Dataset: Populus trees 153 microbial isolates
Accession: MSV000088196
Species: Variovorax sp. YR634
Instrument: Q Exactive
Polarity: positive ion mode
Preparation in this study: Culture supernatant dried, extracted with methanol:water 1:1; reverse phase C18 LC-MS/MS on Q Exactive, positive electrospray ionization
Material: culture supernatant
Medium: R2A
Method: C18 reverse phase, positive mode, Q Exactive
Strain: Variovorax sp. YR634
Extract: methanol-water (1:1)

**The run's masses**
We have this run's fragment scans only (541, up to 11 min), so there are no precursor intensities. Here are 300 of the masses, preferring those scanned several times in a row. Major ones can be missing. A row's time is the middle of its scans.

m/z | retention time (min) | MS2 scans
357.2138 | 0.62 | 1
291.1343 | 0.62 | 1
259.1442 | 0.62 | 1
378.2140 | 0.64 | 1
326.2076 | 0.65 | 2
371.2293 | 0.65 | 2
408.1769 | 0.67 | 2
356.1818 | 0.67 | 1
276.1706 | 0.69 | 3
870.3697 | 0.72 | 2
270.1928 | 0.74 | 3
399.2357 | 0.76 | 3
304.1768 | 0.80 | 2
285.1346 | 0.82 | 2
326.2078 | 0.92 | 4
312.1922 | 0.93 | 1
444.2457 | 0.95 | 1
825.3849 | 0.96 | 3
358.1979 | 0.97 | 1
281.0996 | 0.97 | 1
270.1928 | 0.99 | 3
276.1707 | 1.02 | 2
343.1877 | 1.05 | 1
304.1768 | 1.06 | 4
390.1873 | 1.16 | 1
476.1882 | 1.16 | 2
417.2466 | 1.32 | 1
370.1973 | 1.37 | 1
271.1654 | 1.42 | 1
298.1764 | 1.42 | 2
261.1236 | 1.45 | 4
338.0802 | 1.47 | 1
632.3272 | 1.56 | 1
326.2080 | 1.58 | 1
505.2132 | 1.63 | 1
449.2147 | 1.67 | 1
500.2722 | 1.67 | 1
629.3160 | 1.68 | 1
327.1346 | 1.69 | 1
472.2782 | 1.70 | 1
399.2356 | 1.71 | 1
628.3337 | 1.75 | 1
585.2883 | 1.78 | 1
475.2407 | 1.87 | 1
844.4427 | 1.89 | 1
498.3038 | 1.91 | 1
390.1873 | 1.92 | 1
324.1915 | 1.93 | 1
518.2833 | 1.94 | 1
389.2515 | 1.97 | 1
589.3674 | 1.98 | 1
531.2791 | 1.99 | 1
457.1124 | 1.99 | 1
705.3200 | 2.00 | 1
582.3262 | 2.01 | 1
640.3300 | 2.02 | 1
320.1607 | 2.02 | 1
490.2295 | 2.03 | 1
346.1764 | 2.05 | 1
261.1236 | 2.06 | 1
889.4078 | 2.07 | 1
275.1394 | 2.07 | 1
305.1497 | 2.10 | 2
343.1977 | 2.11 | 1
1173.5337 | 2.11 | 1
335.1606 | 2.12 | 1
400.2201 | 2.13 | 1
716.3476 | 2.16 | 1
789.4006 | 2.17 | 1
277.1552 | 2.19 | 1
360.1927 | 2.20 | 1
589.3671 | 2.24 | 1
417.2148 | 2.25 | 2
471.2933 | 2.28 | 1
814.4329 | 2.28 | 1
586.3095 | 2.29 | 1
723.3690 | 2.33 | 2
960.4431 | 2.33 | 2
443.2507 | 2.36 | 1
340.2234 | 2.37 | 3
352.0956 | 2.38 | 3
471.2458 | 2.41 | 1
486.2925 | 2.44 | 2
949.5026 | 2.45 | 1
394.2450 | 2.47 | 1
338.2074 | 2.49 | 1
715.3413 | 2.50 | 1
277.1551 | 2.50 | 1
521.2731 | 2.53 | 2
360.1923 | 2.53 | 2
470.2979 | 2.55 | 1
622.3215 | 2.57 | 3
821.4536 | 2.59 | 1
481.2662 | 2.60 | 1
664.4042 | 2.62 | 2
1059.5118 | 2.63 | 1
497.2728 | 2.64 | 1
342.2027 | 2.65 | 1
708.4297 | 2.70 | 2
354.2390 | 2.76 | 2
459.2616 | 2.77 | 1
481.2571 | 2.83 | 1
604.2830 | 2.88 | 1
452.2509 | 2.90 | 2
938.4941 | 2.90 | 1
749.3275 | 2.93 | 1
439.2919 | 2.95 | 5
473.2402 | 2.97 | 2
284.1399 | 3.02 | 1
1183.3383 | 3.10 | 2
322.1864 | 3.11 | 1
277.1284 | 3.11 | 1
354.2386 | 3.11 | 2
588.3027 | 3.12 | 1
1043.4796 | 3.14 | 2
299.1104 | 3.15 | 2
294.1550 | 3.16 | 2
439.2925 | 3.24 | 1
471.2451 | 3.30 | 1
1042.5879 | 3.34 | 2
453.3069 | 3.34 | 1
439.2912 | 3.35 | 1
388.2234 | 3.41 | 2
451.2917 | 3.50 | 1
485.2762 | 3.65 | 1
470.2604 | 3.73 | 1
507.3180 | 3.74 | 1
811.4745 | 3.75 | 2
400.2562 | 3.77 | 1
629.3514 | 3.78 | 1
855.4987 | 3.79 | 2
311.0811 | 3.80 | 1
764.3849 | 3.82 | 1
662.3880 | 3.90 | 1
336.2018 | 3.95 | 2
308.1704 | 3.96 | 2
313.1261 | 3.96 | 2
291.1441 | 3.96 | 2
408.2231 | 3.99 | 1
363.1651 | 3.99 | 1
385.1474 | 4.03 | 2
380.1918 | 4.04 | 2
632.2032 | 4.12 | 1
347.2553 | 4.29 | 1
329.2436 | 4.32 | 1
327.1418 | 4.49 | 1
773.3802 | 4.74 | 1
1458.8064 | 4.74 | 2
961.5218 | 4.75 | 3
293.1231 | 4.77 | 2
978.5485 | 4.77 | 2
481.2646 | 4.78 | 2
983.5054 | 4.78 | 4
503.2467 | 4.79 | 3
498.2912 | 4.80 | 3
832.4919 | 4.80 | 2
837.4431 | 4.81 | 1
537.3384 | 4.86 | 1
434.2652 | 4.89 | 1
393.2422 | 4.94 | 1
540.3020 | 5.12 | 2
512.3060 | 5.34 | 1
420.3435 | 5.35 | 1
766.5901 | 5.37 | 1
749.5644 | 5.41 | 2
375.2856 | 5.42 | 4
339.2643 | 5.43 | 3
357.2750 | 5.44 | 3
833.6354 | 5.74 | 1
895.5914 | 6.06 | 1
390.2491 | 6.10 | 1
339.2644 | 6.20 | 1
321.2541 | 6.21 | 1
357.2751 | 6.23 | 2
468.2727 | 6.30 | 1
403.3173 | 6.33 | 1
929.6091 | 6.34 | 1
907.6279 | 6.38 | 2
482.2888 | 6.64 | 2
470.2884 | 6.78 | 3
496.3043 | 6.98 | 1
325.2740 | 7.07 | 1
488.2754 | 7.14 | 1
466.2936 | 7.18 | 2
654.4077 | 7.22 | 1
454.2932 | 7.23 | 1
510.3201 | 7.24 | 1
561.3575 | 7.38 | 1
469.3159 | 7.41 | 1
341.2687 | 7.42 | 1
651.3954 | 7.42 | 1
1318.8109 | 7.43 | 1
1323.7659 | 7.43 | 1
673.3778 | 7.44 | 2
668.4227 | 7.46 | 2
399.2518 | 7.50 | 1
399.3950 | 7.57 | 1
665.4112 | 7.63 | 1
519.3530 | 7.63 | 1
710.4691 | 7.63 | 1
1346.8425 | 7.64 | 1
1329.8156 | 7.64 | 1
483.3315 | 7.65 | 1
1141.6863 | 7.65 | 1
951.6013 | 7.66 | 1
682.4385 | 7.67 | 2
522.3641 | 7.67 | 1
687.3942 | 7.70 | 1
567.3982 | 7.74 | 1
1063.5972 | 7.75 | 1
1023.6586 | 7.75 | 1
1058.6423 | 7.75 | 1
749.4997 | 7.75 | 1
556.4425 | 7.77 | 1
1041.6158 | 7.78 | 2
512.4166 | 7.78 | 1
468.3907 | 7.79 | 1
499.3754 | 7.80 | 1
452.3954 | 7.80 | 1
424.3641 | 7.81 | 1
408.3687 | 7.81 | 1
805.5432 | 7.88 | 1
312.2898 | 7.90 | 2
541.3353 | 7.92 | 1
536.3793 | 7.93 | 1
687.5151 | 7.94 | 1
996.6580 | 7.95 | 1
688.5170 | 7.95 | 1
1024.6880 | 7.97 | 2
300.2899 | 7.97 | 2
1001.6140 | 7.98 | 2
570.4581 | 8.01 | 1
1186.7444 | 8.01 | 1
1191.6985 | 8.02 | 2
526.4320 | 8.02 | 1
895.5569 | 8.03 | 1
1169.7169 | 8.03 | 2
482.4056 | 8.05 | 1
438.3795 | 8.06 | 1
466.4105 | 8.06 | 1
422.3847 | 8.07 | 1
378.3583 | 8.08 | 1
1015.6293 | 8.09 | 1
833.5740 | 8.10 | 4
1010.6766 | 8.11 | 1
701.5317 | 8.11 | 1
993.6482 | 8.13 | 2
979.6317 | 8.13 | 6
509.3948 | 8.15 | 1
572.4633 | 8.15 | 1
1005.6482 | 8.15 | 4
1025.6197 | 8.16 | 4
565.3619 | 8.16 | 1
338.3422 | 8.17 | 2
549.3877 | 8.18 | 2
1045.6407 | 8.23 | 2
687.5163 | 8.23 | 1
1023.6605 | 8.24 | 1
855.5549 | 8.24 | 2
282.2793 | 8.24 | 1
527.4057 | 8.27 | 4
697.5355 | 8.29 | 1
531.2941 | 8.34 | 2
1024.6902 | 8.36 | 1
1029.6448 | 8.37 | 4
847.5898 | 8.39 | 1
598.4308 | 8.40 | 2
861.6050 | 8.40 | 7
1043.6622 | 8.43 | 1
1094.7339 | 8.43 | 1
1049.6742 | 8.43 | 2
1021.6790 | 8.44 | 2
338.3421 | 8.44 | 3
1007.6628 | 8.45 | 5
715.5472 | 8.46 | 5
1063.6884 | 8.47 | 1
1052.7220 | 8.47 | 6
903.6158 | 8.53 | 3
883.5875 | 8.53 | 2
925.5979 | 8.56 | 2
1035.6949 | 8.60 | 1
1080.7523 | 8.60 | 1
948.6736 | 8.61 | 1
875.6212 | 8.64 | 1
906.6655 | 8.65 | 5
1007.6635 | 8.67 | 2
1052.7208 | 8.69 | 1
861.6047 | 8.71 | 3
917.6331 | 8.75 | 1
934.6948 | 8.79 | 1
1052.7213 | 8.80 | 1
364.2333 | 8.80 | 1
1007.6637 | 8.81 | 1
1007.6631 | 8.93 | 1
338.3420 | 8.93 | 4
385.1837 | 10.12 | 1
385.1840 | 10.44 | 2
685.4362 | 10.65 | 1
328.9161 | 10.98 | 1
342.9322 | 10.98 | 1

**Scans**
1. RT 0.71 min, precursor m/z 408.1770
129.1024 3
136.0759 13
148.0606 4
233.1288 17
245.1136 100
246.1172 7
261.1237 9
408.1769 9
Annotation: Likely Tyr-Pro-Glu, NC(Cc1ccc(O)cc1)C(=O)N1CCCC1C(=O)NC(CCC(=O)O)C(=O)O or a close isomer (C19H25N3O7, [M+H]+). Confidence 0.76. Class: Polypeptides.
Assigned peaks:
- 408.1769 precursor
- 261.1237 C14H17N2O3+ (loss of C5H9NO4)
- 245.1136 C10H17N2O5+ (loss of C9H9NO2)
- 233.1288 C13H17N2O2+ (loss of C6H9NO5)
- 136.0759 C8H10NO+

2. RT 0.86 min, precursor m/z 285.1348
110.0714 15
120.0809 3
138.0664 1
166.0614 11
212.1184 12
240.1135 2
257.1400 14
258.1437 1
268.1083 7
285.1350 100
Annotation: [M+H]+ of C15H16N4O2; a weak lead is CYCLO(-HIS-PHE), O=C1NC(Cc2cnc[nH]2)C(=O)NC1Cc1ccccc1 or something close to it. Confidence 0.65. Class: Carboxylic acids and derivatives.
Assigned peaks:
- 285.1350 precursor
- 268.1083 C15H14N3O2+ (loss of NH3)
- 257.1400 C14H17N4O+ (loss of CO)
- 240.1135 C14H14N3O+ (loss of CH3NO)
- 212.1184 C13H14N3+ (loss of C2H3NO2)
- 166.0614 C7H8N3O2+ (loss of C8H9N)
- 138.0664 C6H8N3O+ (loss of C9H9NO)
- 120.0809 C8H10N+ (loss of C7H7N3O2)
- 110.0714 C5H8N3+ (loss of C10H9NO2)

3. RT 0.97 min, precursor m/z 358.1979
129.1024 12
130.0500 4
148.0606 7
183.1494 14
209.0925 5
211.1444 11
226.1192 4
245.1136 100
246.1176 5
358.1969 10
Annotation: [M+H]+ of C16H27N3O6; a weak lead is Ile-Pro-Glu, CCC(C)C(N)C(=O)N1CCCC1C(=O)NC(CCC(=O)O)C(=O)O or something close to it. Confidence 0.52.
Structure candidates for C16H27N3O6 [M+H]+, most likely first:
- Ile-Pro-Glu, CCC(C)C(N)C(=O)N1CCCC1C(=O)NC(CCC(=O)O)C(=O)O: 0.16
- Leu-Pro-Glu, CC(C)CC(N)C(=O)N1CCCC1C(=O)NC(CCC(=O)O)C(=O)O: 0.10
- none of these: 0.74
Assigned peaks:
- 358.1969 precursor
- 245.1136 C10H17N2O5+ (loss of C6H11NO)
- 211.1444 C11H19N2O2+ (loss of C5H9NO4)
- 209.0925 C10H13N2O3+ (loss of C6H15NO3)
- 183.1494 C10H19N2O+ (loss of C6H9NO5)
- 148.0606 C5H10NO4+
- 130.0500 C5H8NO3+
- 129.1024 C6H13N2O+

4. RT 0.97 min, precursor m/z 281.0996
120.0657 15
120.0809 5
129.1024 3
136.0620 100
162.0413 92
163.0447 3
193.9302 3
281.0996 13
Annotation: [M+H]+ of C10H12N6O4; best candidate, uncertain: 3-hydroxy-2-(7H-purin-6-ylcarbamoylamino)butanoic acid, CC(O)C(NC(=O)Nc1ncnc2nc[nH]c12)C(=O)O. Confidence 0.66.
Structure candidates for C10H12N6O4 [M+H]+, most likely first:
- 3-hydroxy-2-(7H-purin-6-ylcarbamoylamino)butanoic acid, CC(O)C(NC(=O)Nc1ncnc2nc[nH]c12)C(=O)O: 0.66
- none of these: 0.34
Assigned peaks:
- 281.0996 precursor
- 162.0413 C6H4N5O+ (loss of C4H9NO3)
- 136.0620 C5H6N5+ (loss of C5H7NO4)
- 120.0657 C4H10NO3+ (loss of C6H3N5O)

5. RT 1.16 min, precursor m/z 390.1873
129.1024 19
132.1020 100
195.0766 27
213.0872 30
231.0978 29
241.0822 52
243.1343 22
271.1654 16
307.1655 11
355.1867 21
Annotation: [M+H]+ of C16H27N3O8; a weak lead is Glu-Ile-Glu, CCC(C)C(NC(=O)C(N)CCC(=O)O)C(=O)NC(CCC(=O)O)C(=O)O or something close to it. Confidence 0.51.
Assigned peaks:
- 271.1654 C13H23N2O4+ (loss of C3H5NO4)
- 243.1343 C11H19N2O4+ (loss of C5H9NO4)
- 241.0822 C10H13N2O5+ (loss of C6H15NO3)
- 231.0978 C9H15N2O5+ (loss of C7H13NO3)
- 213.0872 C9H13N2O4+ (loss of C7H15NO4)
- 195.0766 C9H11N2O3+ (loss of C7H17NO5)
- 132.1020 C6H14NO2+
- 129.1024 C6H13N2O+

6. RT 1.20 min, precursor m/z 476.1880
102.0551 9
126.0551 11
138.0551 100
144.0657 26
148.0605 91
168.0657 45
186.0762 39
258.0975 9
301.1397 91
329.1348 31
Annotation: [M+H]+ of (anNAM)-Ae (C19H29N3O11); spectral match. CC(=O)NC1C2OCC(O2)C(O)C1OC(C)C(=O)NC(C)C(=O)NC(CCC(=O)O)C(=O)O. (Organic acids and derivatives / Carboxylic acids and derivatives).
Assigned peaks:
- 329.1348 C14H21N2O7+ (piece *C(=O)C(C)NC(=O)C(C)OC1C(O)C2COC(O2)C1NC(C)=O)
- 301.1397 C13H21N2O6+ (piece *C(C)NC(=O)C(C)OC1C(O)C2COC(O2)C1NC(C)=O)
- 258.0975 C11H16NO6+ (piece *C(=O)C(C)OC1C(O)C2COC(O2)C1NC(C)=O)
- 186.0762 C8H12NO4+ (piece *C1C(O)C2COC(O2)C1NC(C)=O)
- 168.0657 C8H10NO3+
- 148.0605 C5H10NO4+ (piece *NC(CCC(=O)O)C(=O)O)
- 144.0657 C6H10NO3+
- 138.0551 C7H8NO2+
- 126.0551 C6H8NO2+
- 102.0551 C4H8NO2+

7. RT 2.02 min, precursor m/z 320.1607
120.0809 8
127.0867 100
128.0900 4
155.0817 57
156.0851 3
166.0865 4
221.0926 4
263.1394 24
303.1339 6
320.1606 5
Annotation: Likely Gly-Pro-Phe, NCC(=O)N1CCCC1C(=O)NC(Cc1ccccc1)C(=O)O or a close isomer (C16H21N3O4, [M+H]+). Confidence 0.74. Class: Polypeptides.
Assigned peaks:
- 320.1606 precursor
- 303.1339 C16H19N2O4+ (loss of NH3)
- 263.1394 C14H19N2O3+ (loss of C2H3NO)
- 166.0865 C9H12NO2+ (loss of C7H10N2O2)
- 155.0817 C7H11N2O2+ (loss of C9H11NO2)
- 127.0867 C6H11N2O+ (loss of C10H11NO3)
- 120.0809 C8H10N+

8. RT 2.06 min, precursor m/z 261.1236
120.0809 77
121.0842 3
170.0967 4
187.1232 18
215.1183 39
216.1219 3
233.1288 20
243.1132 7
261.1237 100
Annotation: Likely cyclo(-L-Phe-D-6-Hyp), O=C1C(Cc2ccccc2)N=C(O)C2(O)CCCN12 or a close isomer (C14H16N2O3, [M+H]+). Confidence 0.72. Class: Carboxylic acids and derivatives.
Assigned peaks:
- 261.1237 precursor
- 243.1132 C14H15N2O2+ (loss of H2O)
- 233.1288 C13H17N2O2+ (loss of CO)
- 215.1183 C13H15N2O+ (loss of CH2O2)
- 187.1232 C12H15N2+ (loss of C2H2O3)
- 170.0967 C12H12N+ (loss of C2H5NO3)
- 120.0809 C8H10N+ (loss of C6H7NO3)

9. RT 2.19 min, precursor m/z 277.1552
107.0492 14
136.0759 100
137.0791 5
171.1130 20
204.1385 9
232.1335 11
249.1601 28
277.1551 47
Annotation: [M+H]+ of C15H20N2O3. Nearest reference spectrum Cyclo(Tyr-Leu), CC(C)CC1NC(=O)C(Cc2ccc(O)cc2)NC1=O; the fit is partial, so an isomer is as likely. Compound class: Organic acids and derivatives / Carboxylic acids and derivatives.
Assigned peaks:
- 277.1551 precursor
- 249.1601 C14H21N2O2+ (loss of CO)
- 232.1335 C14H18NO2+ (loss of CH3NO)
- 171.1130 C8H15N2O2+ (loss of C7H6O)
- 136.0759 C8H10NO+ (loss of C7H11NO2)
- 107.0492 C7H7O+ (loss of C8H14N2O2)

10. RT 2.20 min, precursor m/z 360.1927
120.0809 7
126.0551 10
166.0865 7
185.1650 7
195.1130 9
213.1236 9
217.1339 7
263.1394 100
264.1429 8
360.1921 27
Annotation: [M+H]+ of C19H25N3O4; a weak lead is Pro-Pro-Phe, O=C(O)C(Cc1ccccc1)NC(=O)C1CCCN1C(=O)C1CCCN1 or something close to it. Confidence 0.54. Class: Polypeptides.
Assigned peaks:
- 360.1921 precursor
- 263.1394 C14H19N2O3+ (loss of C5H7NO)
- 217.1339 C13H17N2O+ (loss of C6H9NO3)
- 213.1236 C10H17N2O3+ (loss of C9H9NO)
- 195.1130 C10H15N2O2+ (loss of C9H11NO2)
- 185.1650 C10H21N2O+ (loss of C9H5NO3)
- 166.0865 C9H12NO2+ (loss of C10H14N2O2)
- 126.0551 C6H8NO2+
- 120.0809 C8H10N+

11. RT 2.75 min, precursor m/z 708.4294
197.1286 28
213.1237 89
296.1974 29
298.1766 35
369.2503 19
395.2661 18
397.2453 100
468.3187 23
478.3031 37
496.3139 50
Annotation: Likely CC(C)C(NC(=O)C(NC(=O)C1CCCN1C(=O)C(N)C(C)O)C(C)C)C(=O)NC(C(=O)N1CCCC1C(=O)N1CCCC1C(=O)O)C(C)C or a close isomer (C34H57N7O9, [M+H]+). Confidence 0.80. Class: Polypeptides.
Assigned peaks:
- 496.3139 C24H42N5O6+
- 397.2453 C19H33N4O5+
- 395.2661 C20H35N4O4+
- 369.2503 C18H33N4O4+
- 296.1974 C15H26N3O3+
- 213.1237 C10H17N2O3+
- 197.1286 C10H17N2O2+

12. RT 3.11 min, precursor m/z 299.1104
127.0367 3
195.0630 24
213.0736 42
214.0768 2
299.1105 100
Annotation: [M+Na]+ of C12H20O7, probably 3R-[3R-(3R-Hydroxybutyryloxy)-butyryloxy)buteric acid, CC(O)CC(=O)OC(C)CC(=O)OC(C)CC(=O)O. Confidence 0.71.
Structure candidates for C12H20O7 [M+Na]+, most likely first:
- 3R-[3R-(3R-Hydroxybutyryloxy)-butyryloxy)buteric acid, CC(O)CC(=O)OC(C)CC(=O)OC(C)CC(=O)O: 0.71
- none of these: 0.29
Assigned peaks:
- 299.1105 precursor
- 213.0736 C8H14NaO5+ (loss of C4H6O2)
- 195.0630 C8H12NaO4+ (loss of C4H8O3)
- 127.0367 C4H8NaO3+ (loss of C8H12O4)

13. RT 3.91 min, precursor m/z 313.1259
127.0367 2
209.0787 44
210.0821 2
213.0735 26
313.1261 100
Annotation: [M+Na]+ of C13H22O7; best candidate, uncertain: COC(=O)CC(C)OC(=O)CC(C)OC(=O)CC(C)O. Confidence 0.61.
Structure candidates for C13H22O7 [M+Na]+, most likely first:
- COC(=O)CC(C)OC(=O)CC(C)OC(=O)CC(C)O: 0.61
- none of these: 0.39
Assigned peaks:
- 313.1261 precursor
- 213.0735 C8H14NaO5+ (loss of C5H8O2)
- 209.0787 C9H14NaO4+ (loss of C4H8O3)
- 127.0367 C4H8NaO3+ (loss of C9H14O4)

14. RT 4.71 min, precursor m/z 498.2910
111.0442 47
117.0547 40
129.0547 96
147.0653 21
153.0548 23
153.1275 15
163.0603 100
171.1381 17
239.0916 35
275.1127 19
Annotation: [M+NH4]+ of C22H40O11; a weak lead is CCCCCCCC(CC(=O)O)OC1OC(C)C(O)C(O)C1OC1OC(C)C(O)C(O)C1O or something close to it. Confidence 0.51.
Structure candidates for C22H40O11 [M+NH4]+, most likely first:
- CCCCCCCC(CC(=O)O)OC1OC(C)C(O)C(O)C1OC1OC(C)C(O)C(O)C1O: 0.27
- none of these: 0.73
Assigned peaks:
- 239.0916 C12H15O5+
- 171.1381 C10H19O2+
- 163.0603 C6H11O5+
- 153.1275 C10H17O+
- 153.0548 C8H9O3+
- 147.0653 C6H11O4+
- 129.0547 C6H9O3+
- 117.0547 C5H9O3+
- 111.0442 C6H7O2+

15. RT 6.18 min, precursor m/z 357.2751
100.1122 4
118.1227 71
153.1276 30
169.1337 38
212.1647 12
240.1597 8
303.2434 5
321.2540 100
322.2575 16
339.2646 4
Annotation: [M+H]+ of C19H36N2O4; best candidate, uncertain: CCCCCCCC=CC(=O)NC(CO)C(=O)NC(CO)CC(C)C. Confidence 0.63. Class: Carboxylic acids and derivatives.
Structure candidates for C19H36N2O4 [M+H]+, most likely first:
- CCCCCCCC=CC(=O)NC(CO)C(=O)NC(CO)CC(C)C: 0.63
- none of these: 0.37
Assigned peaks:
- 321.2540 C19H33N2O2+ (loss of 2 H2O)
- 303.2434 C19H31N2O+ (loss of 3 H2O)
- 240.1597 C13H22NO3+ (loss of C6H15NO)
- 212.1647 C12H22NO2+ (loss of C7H15NO2)
- 169.1337 C9H17N2O+ (loss of C10H20O3)
- 153.1276 C10H17O+
- 118.1227 C6H16NO+

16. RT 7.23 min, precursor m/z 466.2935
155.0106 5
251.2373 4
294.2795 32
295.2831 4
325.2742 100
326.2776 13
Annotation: LPE 17:1, C22H44NO7P, [M+H]+; lysophosphatidylethanolamine by its class-specific fragments.
Assigned peaks:
- 325.2742 C20H37O3+ (loss of C2H8NO4P)
- 294.2795 C19H36NO+ (loss of C3H9O6P)
- 155.0106 C3H8O5P+

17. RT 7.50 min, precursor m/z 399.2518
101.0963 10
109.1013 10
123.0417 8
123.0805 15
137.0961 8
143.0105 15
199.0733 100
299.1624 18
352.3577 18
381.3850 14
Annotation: [M+H]+ of C18H39O7P, probably Tri(butoxyethyl)phosphate, CCCCOCCOP(=O)(OCCOCCCC)OCCOCCCC. Confidence 0.89. Class: Organic phosphoric acids and derivatives.
Structure candidates for C18H39O7P [M+H]+, most likely first:
- Tri(butoxyethyl)phosphate, CCCCOCCOP(=O)(OCCOCCCC)OCCOCCCC: 0.89
- none of these: 0.11
Assigned peaks:
- 299.1624 C12H28O6P+ (piece *OP(=O)(OCCOCCCC)OCCOCCCC)
- 199.0733 C6H16O5P+
- 143.0105 C2H8O5P+
- 137.0961 C9H13O+
- 123.0805 C8H11O+
- 109.1013 C8H13+
- 101.0963 C6H13O+ (piece *CCOCCCC)

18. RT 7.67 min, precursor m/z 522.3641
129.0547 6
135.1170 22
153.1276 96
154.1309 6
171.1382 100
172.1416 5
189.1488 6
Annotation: Likely Rha-C10-C10, CCCCCCCC(CC(=O)O)OC(=O)CC(CCCCCCC)OC1OC(C)C(O)C(O)C1O or a close isomer (C26H48O9, [M+NH4]+). Confidence 0.75. Class: Fatty Acyls.
Assigned peaks:
- 189.1488 C10H21O3+
- 171.1382 C10H19O2+
- 153.1276 C10H17O+
- 135.1170 C10H15+
- 129.0547 C6H9O3+

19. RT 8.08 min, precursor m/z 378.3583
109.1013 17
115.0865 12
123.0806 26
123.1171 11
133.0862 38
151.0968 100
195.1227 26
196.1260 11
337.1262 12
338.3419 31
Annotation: [M+NH4]+ of C21H44O4; a weak lead is 2-[2-(2-pentadecoxyethoxy)ethoxy]ethanol, CCCCCCCCCCCCCCCOCCOCCOCCO or something close to it. Confidence 0.53.
Assigned peaks:
- 151.0968 C6H15O4+
- 123.1171 C9H15+
- 123.0806 C8H11O+
- 109.1013 C8H13+

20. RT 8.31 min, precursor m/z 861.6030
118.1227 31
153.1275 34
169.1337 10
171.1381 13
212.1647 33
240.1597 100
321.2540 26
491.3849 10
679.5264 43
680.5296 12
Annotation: [M+H]+ of C45H84N2O13; a weak lead is CCCCCCCC(CC(=O)NC(CO)C(=O)NC(CO)CC(C)C)OC(=O)CC(CCCCCCC)OC(=O)CC(CCCCCCC)OC1OC(C)C(O)C(O)C1O or something close to it. Confidence 0.51.
Structure candidates for C45H84N2O13 [M+H]+, most likely first:
- CCCCCCCC(CC(=O)NC(CO)C(=O)NC(CO)CC(C)C)OC(=O)CC(CCCCCCC)OC(=O)CC(CCCCCCC)OC1OC(C)C(O)C(O)C1O: 0.11
- none of these: 0.89
Assigned peaks:
- 679.5264 C39H71N2O7+ (loss of C6H14O6)
- 491.3849 C29H51N2O4+
- 321.2540 C19H33N2O2+
- 240.1597 C13H22NO3+
- 212.1647 C12H22NO2+
- 171.1381 C10H19O2+
- 169.1337 C9H17N2O+
- 153.1275 C10H17O+
- 118.1227 C6H16NO+

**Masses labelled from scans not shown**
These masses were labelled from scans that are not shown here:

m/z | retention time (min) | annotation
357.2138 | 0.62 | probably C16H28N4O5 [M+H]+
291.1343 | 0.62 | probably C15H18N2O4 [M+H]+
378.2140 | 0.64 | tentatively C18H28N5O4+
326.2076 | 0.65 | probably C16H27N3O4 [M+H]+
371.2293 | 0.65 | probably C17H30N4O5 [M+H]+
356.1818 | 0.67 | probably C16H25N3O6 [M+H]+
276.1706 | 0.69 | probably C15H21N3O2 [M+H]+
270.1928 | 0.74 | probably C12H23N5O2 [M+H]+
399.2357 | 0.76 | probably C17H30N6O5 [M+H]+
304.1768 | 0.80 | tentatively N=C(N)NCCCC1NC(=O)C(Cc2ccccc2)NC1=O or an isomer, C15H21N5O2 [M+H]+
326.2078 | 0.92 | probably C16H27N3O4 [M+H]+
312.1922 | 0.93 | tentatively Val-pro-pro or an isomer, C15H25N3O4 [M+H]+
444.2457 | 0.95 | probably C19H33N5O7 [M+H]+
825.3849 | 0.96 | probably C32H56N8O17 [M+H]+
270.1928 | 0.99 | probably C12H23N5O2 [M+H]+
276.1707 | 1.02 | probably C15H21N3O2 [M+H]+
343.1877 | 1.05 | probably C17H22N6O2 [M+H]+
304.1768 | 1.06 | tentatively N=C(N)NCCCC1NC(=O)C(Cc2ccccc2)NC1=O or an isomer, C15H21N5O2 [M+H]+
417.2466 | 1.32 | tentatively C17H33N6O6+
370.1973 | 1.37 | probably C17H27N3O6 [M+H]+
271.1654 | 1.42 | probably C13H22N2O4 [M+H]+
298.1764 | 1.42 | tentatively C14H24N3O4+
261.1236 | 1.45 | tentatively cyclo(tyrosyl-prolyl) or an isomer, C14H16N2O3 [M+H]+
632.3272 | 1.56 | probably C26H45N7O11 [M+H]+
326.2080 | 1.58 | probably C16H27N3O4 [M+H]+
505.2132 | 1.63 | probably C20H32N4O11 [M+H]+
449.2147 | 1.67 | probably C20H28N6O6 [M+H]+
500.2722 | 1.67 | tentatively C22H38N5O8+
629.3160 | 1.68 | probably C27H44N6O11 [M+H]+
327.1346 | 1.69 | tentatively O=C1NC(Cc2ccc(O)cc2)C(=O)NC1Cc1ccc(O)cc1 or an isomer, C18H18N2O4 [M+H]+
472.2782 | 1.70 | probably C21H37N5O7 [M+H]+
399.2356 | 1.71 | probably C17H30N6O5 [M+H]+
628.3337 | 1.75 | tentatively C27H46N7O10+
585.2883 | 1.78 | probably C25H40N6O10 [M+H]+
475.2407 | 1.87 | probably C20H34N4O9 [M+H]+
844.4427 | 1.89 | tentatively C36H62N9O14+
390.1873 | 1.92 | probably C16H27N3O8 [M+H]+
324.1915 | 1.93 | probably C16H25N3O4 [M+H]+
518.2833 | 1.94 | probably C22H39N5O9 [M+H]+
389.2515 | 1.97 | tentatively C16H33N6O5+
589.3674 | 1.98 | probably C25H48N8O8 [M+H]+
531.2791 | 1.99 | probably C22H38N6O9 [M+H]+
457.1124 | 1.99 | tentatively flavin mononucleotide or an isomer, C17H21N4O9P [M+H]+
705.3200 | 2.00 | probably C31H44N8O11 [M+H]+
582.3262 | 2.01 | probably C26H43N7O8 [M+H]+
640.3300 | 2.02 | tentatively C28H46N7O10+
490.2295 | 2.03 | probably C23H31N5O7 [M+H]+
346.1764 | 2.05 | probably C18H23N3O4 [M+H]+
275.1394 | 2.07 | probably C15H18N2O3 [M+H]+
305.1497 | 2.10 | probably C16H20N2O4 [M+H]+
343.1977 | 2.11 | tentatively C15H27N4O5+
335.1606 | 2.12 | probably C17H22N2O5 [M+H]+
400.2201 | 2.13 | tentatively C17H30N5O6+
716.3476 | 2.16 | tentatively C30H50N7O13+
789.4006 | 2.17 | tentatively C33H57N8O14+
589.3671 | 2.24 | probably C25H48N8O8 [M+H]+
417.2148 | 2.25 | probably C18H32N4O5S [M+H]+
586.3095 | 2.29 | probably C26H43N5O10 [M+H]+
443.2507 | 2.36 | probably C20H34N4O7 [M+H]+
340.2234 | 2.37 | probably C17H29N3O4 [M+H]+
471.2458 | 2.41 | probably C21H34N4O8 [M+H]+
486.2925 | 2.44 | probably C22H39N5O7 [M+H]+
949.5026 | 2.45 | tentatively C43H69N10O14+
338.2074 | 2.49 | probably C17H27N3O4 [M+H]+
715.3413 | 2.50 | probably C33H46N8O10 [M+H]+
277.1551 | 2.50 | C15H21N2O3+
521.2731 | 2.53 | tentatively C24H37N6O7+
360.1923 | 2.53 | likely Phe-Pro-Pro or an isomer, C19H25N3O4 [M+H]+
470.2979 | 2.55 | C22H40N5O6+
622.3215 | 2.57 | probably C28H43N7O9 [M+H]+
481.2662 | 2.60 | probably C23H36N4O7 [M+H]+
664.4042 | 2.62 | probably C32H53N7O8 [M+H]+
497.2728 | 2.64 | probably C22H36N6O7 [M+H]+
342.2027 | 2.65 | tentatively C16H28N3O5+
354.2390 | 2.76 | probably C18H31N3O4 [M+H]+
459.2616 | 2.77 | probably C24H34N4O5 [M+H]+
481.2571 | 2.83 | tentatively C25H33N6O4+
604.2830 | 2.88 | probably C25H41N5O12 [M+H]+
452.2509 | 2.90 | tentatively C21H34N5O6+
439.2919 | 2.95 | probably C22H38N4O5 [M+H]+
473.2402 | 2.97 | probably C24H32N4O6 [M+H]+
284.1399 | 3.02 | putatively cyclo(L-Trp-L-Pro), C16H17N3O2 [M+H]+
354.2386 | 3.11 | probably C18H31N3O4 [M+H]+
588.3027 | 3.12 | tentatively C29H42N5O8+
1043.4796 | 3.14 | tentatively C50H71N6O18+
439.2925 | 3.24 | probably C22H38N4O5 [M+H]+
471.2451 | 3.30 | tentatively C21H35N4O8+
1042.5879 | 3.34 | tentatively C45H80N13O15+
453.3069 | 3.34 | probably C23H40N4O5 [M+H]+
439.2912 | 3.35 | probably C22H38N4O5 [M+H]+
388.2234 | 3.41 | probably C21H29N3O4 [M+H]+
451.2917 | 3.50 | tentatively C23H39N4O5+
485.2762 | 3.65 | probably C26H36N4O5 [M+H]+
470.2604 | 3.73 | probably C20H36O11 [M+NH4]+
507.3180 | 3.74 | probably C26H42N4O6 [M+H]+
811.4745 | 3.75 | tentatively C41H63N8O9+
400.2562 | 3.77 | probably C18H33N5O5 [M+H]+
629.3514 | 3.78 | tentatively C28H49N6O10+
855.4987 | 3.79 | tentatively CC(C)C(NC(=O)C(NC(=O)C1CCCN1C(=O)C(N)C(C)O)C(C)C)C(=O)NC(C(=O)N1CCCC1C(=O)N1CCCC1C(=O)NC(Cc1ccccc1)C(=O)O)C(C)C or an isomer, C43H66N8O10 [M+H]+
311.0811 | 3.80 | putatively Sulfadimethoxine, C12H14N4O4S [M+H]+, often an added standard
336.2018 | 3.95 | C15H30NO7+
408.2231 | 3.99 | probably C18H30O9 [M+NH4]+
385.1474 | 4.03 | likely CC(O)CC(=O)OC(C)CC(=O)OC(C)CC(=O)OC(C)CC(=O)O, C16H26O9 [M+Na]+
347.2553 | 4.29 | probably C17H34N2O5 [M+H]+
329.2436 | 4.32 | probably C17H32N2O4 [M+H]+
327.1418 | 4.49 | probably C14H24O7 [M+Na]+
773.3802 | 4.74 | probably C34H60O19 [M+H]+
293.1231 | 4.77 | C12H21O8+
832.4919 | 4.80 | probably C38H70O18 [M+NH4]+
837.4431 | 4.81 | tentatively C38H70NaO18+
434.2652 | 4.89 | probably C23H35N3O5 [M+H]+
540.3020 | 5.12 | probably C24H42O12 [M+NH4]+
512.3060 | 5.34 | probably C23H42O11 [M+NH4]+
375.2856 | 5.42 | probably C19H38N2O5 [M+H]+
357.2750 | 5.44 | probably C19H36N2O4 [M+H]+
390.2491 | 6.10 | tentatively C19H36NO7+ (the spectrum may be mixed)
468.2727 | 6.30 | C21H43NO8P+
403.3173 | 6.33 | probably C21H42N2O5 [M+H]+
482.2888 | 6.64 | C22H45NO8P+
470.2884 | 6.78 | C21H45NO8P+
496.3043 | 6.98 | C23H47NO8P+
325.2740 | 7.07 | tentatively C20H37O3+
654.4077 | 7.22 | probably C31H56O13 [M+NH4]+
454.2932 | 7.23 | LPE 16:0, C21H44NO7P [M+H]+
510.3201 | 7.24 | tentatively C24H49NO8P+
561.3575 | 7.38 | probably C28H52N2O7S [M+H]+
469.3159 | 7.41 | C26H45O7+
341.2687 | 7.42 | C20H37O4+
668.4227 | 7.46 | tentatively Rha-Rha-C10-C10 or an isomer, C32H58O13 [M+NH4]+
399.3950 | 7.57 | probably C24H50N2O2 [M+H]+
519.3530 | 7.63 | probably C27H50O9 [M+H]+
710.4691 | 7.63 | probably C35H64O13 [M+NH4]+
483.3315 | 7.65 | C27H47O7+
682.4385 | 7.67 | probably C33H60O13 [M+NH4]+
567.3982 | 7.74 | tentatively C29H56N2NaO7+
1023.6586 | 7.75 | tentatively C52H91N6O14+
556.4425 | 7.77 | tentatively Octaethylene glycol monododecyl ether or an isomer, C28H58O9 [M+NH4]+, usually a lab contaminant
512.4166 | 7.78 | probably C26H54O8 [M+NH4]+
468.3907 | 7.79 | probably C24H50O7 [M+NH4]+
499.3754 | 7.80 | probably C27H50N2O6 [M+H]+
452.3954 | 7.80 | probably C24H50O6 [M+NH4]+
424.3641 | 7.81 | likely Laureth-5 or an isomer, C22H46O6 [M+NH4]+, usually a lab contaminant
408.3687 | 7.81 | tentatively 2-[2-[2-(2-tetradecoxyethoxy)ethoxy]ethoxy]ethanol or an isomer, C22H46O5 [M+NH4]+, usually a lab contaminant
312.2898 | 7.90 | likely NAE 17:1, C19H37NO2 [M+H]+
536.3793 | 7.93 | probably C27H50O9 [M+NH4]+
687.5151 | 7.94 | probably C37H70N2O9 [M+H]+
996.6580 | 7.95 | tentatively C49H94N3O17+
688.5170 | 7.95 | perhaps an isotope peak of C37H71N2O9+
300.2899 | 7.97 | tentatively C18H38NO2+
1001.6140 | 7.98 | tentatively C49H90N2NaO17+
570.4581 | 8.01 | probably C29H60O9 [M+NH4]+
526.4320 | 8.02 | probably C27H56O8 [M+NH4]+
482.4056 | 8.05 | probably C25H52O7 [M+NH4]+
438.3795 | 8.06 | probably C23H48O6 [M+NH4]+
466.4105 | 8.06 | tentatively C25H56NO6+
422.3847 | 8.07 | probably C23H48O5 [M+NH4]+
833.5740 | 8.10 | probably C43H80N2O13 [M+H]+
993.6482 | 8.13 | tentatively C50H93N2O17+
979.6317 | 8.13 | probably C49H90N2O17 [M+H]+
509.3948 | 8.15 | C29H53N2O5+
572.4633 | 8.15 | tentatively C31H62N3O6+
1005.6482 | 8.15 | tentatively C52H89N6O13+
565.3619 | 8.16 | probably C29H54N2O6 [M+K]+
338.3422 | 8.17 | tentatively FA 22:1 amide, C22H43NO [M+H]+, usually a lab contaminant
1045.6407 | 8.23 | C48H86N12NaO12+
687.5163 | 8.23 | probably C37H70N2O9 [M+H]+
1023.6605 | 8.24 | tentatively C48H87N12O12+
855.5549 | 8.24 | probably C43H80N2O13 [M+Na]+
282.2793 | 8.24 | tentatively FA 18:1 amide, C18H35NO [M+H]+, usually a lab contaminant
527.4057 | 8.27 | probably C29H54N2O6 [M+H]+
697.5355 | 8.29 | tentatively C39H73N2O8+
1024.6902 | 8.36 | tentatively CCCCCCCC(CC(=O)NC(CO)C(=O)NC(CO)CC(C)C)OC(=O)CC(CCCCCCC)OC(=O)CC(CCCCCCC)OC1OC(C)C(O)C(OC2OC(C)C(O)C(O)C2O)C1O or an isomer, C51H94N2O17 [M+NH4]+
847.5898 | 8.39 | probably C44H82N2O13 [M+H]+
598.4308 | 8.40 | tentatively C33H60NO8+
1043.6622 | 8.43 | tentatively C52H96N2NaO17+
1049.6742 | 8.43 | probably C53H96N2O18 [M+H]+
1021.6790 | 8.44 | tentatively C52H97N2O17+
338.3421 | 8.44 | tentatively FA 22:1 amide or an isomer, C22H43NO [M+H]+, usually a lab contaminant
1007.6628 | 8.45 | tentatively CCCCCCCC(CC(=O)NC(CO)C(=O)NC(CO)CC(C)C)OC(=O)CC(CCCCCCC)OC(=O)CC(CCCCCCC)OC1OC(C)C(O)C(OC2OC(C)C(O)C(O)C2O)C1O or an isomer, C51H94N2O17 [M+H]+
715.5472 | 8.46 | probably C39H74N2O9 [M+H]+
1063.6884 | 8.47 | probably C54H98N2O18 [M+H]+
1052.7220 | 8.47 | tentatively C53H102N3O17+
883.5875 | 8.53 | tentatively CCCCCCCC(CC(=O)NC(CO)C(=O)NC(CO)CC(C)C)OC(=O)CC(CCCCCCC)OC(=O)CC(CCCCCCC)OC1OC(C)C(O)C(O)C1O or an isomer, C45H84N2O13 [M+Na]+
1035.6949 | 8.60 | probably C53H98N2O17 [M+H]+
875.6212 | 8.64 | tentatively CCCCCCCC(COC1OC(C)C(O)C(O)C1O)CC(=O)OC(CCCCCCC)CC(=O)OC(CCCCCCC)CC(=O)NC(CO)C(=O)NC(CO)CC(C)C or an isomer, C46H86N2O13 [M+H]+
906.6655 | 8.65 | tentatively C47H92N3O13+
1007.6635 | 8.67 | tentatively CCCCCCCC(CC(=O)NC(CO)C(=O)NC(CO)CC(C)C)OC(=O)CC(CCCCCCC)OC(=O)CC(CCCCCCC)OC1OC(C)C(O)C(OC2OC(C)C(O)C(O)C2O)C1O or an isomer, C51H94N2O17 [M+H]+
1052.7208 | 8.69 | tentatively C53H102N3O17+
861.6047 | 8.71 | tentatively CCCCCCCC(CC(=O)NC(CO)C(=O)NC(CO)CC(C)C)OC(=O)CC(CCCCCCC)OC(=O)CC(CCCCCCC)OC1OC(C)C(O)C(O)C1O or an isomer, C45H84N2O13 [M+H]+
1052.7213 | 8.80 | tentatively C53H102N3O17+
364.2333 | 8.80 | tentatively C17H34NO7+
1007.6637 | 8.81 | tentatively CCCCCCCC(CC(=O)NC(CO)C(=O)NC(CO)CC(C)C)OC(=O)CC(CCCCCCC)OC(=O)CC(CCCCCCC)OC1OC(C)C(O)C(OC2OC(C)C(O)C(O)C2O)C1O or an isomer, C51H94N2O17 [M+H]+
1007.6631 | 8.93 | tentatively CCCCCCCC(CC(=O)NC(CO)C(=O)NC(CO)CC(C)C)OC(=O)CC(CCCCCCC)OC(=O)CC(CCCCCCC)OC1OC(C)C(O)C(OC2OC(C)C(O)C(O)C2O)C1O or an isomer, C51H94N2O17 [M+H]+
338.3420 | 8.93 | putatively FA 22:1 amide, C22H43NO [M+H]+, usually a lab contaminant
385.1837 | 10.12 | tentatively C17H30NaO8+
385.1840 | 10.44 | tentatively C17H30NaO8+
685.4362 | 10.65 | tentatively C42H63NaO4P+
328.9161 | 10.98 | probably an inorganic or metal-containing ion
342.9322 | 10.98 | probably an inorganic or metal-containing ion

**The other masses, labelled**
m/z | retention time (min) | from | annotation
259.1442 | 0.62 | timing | probably [M+H-NH3]+ of the molecule that gives 276.1706 (C15H21N3O2)
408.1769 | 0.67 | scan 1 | likely Tyr-Pro-Glu or an isomer, C19H25N3O7 [M+H]+
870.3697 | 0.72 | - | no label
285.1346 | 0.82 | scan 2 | tentatively CYCLO(-HIS-PHE) or an isomer, C15H16N4O2 [M+H]+
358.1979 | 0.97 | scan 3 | tentatively Ile-Pro-Glu or an isomer, C16H27N3O6 [M+H]+
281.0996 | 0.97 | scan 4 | tentatively 3-hydroxy-2-(7H-purin-6-ylcarbamoylamino)butanoic acid, C10H12N6O4 [M+H]+
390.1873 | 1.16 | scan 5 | tentatively Glu-Ile-Glu or an isomer, C16H27N3O8 [M+H]+
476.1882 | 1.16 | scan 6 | putatively (anNAM)-Ae, C19H29N3O11 [M+H]+
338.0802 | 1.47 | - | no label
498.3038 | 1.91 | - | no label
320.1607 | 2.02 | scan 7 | likely Gly-Pro-Phe or an isomer, C16H21N3O4 [M+H]+
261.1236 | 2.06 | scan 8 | likely cyclo(-L-Phe-D-6-Hyp) or an isomer, C14H16N2O3 [M+H]+
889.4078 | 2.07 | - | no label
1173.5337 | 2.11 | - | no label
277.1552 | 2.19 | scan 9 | tentatively Cyclo(Tyr-Leu) or an isomer, C15H20N2O3 [M+H]+
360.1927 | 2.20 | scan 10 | tentatively Pro-Pro-Phe or an isomer, C19H25N3O4 [M+H]+
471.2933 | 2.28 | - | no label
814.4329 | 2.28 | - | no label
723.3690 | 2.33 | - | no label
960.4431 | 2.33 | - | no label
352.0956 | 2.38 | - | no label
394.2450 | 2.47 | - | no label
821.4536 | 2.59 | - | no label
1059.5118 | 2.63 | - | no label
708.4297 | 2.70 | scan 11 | likely CC(C)C(NC(=O)C(NC(=O)C1CCCN1C(=O)C(N)C(C)O)C(C)C)C(=O)NC(C(=O)N1CCCC1C(=O)N1CCCC1C(=O)O)C(C)C or an isomer, C34H57N7O9 [M+H]+
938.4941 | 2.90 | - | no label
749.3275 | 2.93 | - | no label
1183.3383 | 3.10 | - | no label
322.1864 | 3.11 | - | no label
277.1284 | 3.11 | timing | probably [M+H]+ of the molecule that gives 299.1104 (C12H20O7)
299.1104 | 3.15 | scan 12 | likely 3R-[3R-(3R-Hydroxybutyryloxy)-butyryloxy)buteric acid, C12H20O7 [M+Na]+
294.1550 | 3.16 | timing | probably [M+NH4]+ of the molecule that gives 299.1104 (C12H20O7)
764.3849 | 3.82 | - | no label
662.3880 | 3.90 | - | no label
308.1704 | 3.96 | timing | probably [M+NH4]+ of the molecule that gives 313.1261 (tentatively COC(=O)CC(C)OC(=O)CC(C)OC(=O)CC(C)O)
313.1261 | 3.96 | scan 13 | tentatively COC(=O)CC(C)OC(=O)CC(C)OC(=O)CC(C)O, C13H22O7 [M+Na]+
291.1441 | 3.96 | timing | probably [M+H]+ of the molecule that gives 313.1261 (tentatively COC(=O)CC(C)OC(=O)CC(C)OC(=O)CC(C)O)
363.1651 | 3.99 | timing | probably [M+H]+ of the molecule that gives 385.1474 (C16H26O9)
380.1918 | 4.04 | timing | probably [M+NH4]+ of the molecule that gives 385.1474 (C16H26O9)
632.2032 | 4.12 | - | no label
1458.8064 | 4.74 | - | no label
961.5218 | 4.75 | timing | probably [2M+H]+ of the molecule that gives 498.2912 (C22H40O11)
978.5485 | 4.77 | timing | probably [2M+NH4]+ of the molecule that gives 498.2912 (C22H40O11)
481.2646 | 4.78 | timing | probably [M+H]+ of the molecule that gives 498.2912 (C22H40O11)
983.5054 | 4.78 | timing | probably [2M+Na]+ of the molecule that gives 498.2912 (C22H40O11)
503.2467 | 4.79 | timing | probably [M+Na]+ of the molecule that gives 498.2912 (C22H40O11)
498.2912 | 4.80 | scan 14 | tentatively CCCCCCCC(CC(=O)O)OC1OC(C)C(O)C(O)C1OC1OC(C)C(O)C(O)C1O or an isomer, C22H40O11 [M+NH4]+
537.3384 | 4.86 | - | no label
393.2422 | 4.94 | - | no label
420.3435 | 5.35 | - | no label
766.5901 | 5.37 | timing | probably [2M+NH4]+ of the molecule that gives 375.2856 (C19H38N2O5)
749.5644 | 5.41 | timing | probably [2M+H]+ of the molecule that gives 375.2856 (C19H38N2O5)
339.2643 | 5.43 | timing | probably [M+H-2H2O]+ of the molecule that gives 375.2856 (C19H38N2O5)
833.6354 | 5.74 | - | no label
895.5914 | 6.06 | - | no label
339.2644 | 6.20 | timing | probably [M+H-H2O]+ of the molecule that gives 357.2751 (tentatively CCCCCCCC=CC(=O)NC(CO)C(=O)NC(CO)CC(C)C)
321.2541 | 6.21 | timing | probably [M+H-2H2O]+ of the molecule that gives 357.2751 (tentatively CCCCCCCC=CC(=O)NC(CO)C(=O)NC(CO)CC(C)C)
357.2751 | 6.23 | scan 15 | tentatively CCCCCCCC=CC(=O)NC(CO)C(=O)NC(CO)CC(C)C, C19H36N2O4 [M+H]+
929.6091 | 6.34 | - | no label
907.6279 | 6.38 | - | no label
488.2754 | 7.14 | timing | probably [M+Na]+ of the molecule that gives 466.2936 (LPE 17:1)
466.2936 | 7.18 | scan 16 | LPE 17:1, C22H44NO7P [M+H]+
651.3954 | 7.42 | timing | probably [M+H]+ of the molecule that gives 668.4227 (tentatively Rha-Rha-C10-C10 or an isomer)
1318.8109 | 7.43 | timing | probably [2M+NH4]+ of the molecule that gives 668.4227 (tentatively Rha-Rha-C10-C10 or an isomer)
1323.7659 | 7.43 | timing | probably [2M+Na]+ of the molecule that gives 668.4227 (tentatively Rha-Rha-C10-C10 or an isomer)
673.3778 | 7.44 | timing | probably [M+Na]+ of the molecule that gives 668.4227 (tentatively Rha-Rha-C10-C10 or an isomer)
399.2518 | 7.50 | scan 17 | likely Tri(butoxyethyl)phosphate, C18H39O7P [M+H]+, usually a lab contaminant
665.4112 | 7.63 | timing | probably [M+H]+ of the molecule that gives 682.4385 (C33H60O13)
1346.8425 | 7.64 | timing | probably [2M+NH4]+ of the molecule that gives 682.4385 (C33H60O13)
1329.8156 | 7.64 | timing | probably [2M+H]+ of the molecule that gives 682.4385 (C33H60O13)
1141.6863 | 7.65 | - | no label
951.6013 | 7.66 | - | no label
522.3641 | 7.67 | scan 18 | likely Rha-C10-C10 or an isomer, C26H48O9 [M+NH4]+
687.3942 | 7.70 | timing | probably [M+Na]+ of the molecule that gives 682.4385 (C33H60O13)
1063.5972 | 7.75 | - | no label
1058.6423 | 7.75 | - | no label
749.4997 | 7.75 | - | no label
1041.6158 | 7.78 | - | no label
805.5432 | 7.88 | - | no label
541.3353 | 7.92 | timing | probably [M+Na]+ of the molecule that gives 536.3793 (C27H50O9)
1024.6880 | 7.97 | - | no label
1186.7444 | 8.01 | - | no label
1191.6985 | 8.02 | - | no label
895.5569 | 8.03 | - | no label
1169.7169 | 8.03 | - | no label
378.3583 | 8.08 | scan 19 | tentatively 2-[2-(2-pentadecoxyethoxy)ethoxy]ethanol or an isomer, C21H44O4 [M+NH4]+, usually a lab contaminant
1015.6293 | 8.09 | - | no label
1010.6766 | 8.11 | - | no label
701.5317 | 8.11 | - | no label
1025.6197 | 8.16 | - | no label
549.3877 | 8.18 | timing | probably [M+Na]+ of the molecule that gives 565.3619 (C29H54N2O6)
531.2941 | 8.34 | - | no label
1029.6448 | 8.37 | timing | probably [M+Na]+ of the molecule that gives 1007.6628 (C51H94N2O17)
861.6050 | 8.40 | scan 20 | tentatively CCCCCCCC(CC(=O)NC(CO)C(=O)NC(CO)CC(C)C)OC(=O)CC(CCCCCCC)OC(=O)CC(CCCCCCC)OC1OC(C)C(O)C(O)C1O or an isomer, C45H84N2O13 [M+H]+
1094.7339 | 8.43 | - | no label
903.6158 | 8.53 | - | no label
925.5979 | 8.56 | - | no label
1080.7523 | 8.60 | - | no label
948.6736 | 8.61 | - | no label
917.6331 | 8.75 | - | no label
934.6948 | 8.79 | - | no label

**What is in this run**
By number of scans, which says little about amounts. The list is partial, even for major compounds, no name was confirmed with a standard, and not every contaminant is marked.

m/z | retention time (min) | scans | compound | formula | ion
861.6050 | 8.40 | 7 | tentatively CCCCCCCC(CC(=O)NC(CO)C(=O)NC(CO)CC(C)C)OC(=O)CC(CCCCCCC)OC(=O)CC(CCCCCCC)OC1OC(C)C(O)C(O)C1O or an isomer | C45H84N2O13 | [M+H]+
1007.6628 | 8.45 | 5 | tentatively CCCCCCCC(CC(=O)NC(CO)C(=O)NC(CO)CC(C)C)OC(=O)CC(CCCCCCC)OC(=O)CC(CCCCCCC)OC1OC(C)C(O)C(OC2OC(C)C(O)C(O)C2O)C1O or an isomer | C51H94N2O17 | [M+H]+
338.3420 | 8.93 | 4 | putatively FA 22:1 amide, usually a lab contaminant | C22H43NO | [M+H]+
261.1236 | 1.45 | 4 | tentatively cyclo(tyrosyl-prolyl) or an isomer | C14H16N2O3 | [M+H]+
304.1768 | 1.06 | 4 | tentatively N=C(N)NCCCC1NC(=O)C(Cc2ccccc2)NC1=O or an isomer | C15H21N5O2 | [M+H]+
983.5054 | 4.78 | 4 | tentatively CCCCCCCC(CC(=O)O)OC1OC(C)C(O)C(O)C1OC1OC(C)C(O)C(O)C1O or an isomer | C22H40O11 | probably [2M+Na]+
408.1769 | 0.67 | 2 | likely Tyr-Pro-Glu or an isomer | C19H25N3O7 | [M+H]+
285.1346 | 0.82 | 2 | tentatively CYCLO(-HIS-PHE) or an isomer | C15H16N4O2 | [M+H]+
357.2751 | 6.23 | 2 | tentatively CCCCCCCC=CC(=O)NC(CO)C(=O)NC(CO)CC(C)C | C19H36N2O4 | [M+H]+
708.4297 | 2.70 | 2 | likely CC(C)C(NC(=O)C(NC(=O)C1CCCN1C(=O)C(N)C(C)O)C(C)C)C(=O)NC(C(=O)N1CCCC1C(=O)N1CCCC1C(=O)O)C(C)C or an isomer | C34H57N7O9 | [M+H]+
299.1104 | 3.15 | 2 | likely 3R-[3R-(3R-Hydroxybutyryloxy)-butyryloxy)buteric acid | C12H20O7 | [M+Na]+
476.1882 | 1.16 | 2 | putatively (anNAM)-Ae | C19H29N3O11 | [M+H]+
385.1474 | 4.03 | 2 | likely CC(O)CC(=O)OC(C)CC(=O)OC(C)CC(=O)OC(C)CC(=O)O | C16H26O9 | [M+Na]+
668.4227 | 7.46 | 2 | tentatively Rha-Rha-C10-C10 or an isomer | C32H58O13 | [M+NH4]+
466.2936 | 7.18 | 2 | LPE 17:1 | C22H44NO7P | [M+H]+
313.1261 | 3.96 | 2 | tentatively COC(=O)CC(C)OC(=O)CC(C)OC(=O)CC(C)O | C13H22O7 | [M+Na]+
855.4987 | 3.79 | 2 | tentatively CC(C)C(NC(=O)C(NC(=O)C1CCCN1C(=O)C(N)C(C)O)C(C)C)C(=O)NC(C(=O)N1CCCC1C(=O)N1CCCC1C(=O)NC(Cc1ccccc1)C(=O)O)C(C)C or an isomer | C43H66N8O10 | [M+H]+
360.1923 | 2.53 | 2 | likely Phe-Pro-Pro or an isomer | C19H25N3O4 | [M+H]+
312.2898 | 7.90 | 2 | likely NAE 17:1 | C19H37NO2 | [M+H]+
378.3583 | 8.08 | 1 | tentatively 2-[2-(2-pentadecoxyethoxy)ethoxy]ethanol or an isomer, usually a lab contaminant | C21H44O4 | [M+NH4]+
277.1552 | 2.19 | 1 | tentatively Cyclo(Tyr-Leu) or an isomer | C15H20N2O3 | [M+H]+
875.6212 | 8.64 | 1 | tentatively CCCCCCCC(COC1OC(C)C(O)C(O)C1O)CC(=O)OC(CCCCCCC)CC(=O)OC(CCCCCCC)CC(=O)NC(CO)C(=O)NC(CO)CC(C)C or an isomer | C46H86N2O13 | [M+H]+
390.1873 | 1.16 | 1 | tentatively Glu-Ile-Glu or an isomer | C16H27N3O8 | [M+H]+
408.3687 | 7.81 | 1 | tentatively 2-[2-[2-(2-tetradecoxyethoxy)ethoxy]ethoxy]ethanol or an isomer, usually a lab contaminant | C22H46O5 | [M+NH4]+
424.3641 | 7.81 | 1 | likely Laureth-5 or an isomer, usually a lab contaminant | C22H46O6 | [M+NH4]+
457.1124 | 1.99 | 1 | tentatively flavin mononucleotide or an isomer | C17H21N4O9P | [M+H]+
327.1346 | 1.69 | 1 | tentatively O=C1NC(Cc2ccc(O)cc2)C(=O)NC1Cc1ccc(O)cc1 or an isomer | C18H18N2O4 | [M+H]+
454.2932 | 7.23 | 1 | LPE 16:0 | C21H44NO7P | [M+H]+
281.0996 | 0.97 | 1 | tentatively 3-hydroxy-2-(7H-purin-6-ylcarbamoylamino)butanoic acid | C10H12N6O4 | [M+H]+
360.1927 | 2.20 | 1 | tentatively Pro-Pro-Phe or an isomer | C19H25N3O4 | [M+H]+
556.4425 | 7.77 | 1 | tentatively Octaethylene glycol monododecyl ether or an isomer, usually a lab contaminant | C28H58O9 | [M+NH4]+
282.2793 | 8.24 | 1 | tentatively FA 18:1 amide, usually a lab contaminant | C18H35NO | [M+H]+
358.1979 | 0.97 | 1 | tentatively Ile-Pro-Glu or an isomer | C16H27N3O6 | [M+H]+
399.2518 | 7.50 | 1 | likely Tri(butoxyethyl)phosphate, usually a lab contaminant | C18H39O7P | [M+H]+
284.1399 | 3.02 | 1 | putatively cyclo(L-Trp-L-Pro) | C16H17N3O2 | [M+H]+
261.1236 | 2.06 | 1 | likely cyclo(-L-Phe-D-6-Hyp) or an isomer | C14H16N2O3 | [M+H]+
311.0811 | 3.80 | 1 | putatively Sulfadimethoxine, often an added standard | C12H14N4O4S | [M+H]+
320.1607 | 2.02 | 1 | likely Gly-Pro-Phe or an isomer | C16H21N3O4 | [M+H]+
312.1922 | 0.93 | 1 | tentatively Val-pro-pro or an isomer | C15H25N3O4 | [M+H]+
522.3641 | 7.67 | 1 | likely Rha-C10-C10 or an isomer | C26H48O9 | [M+NH4]+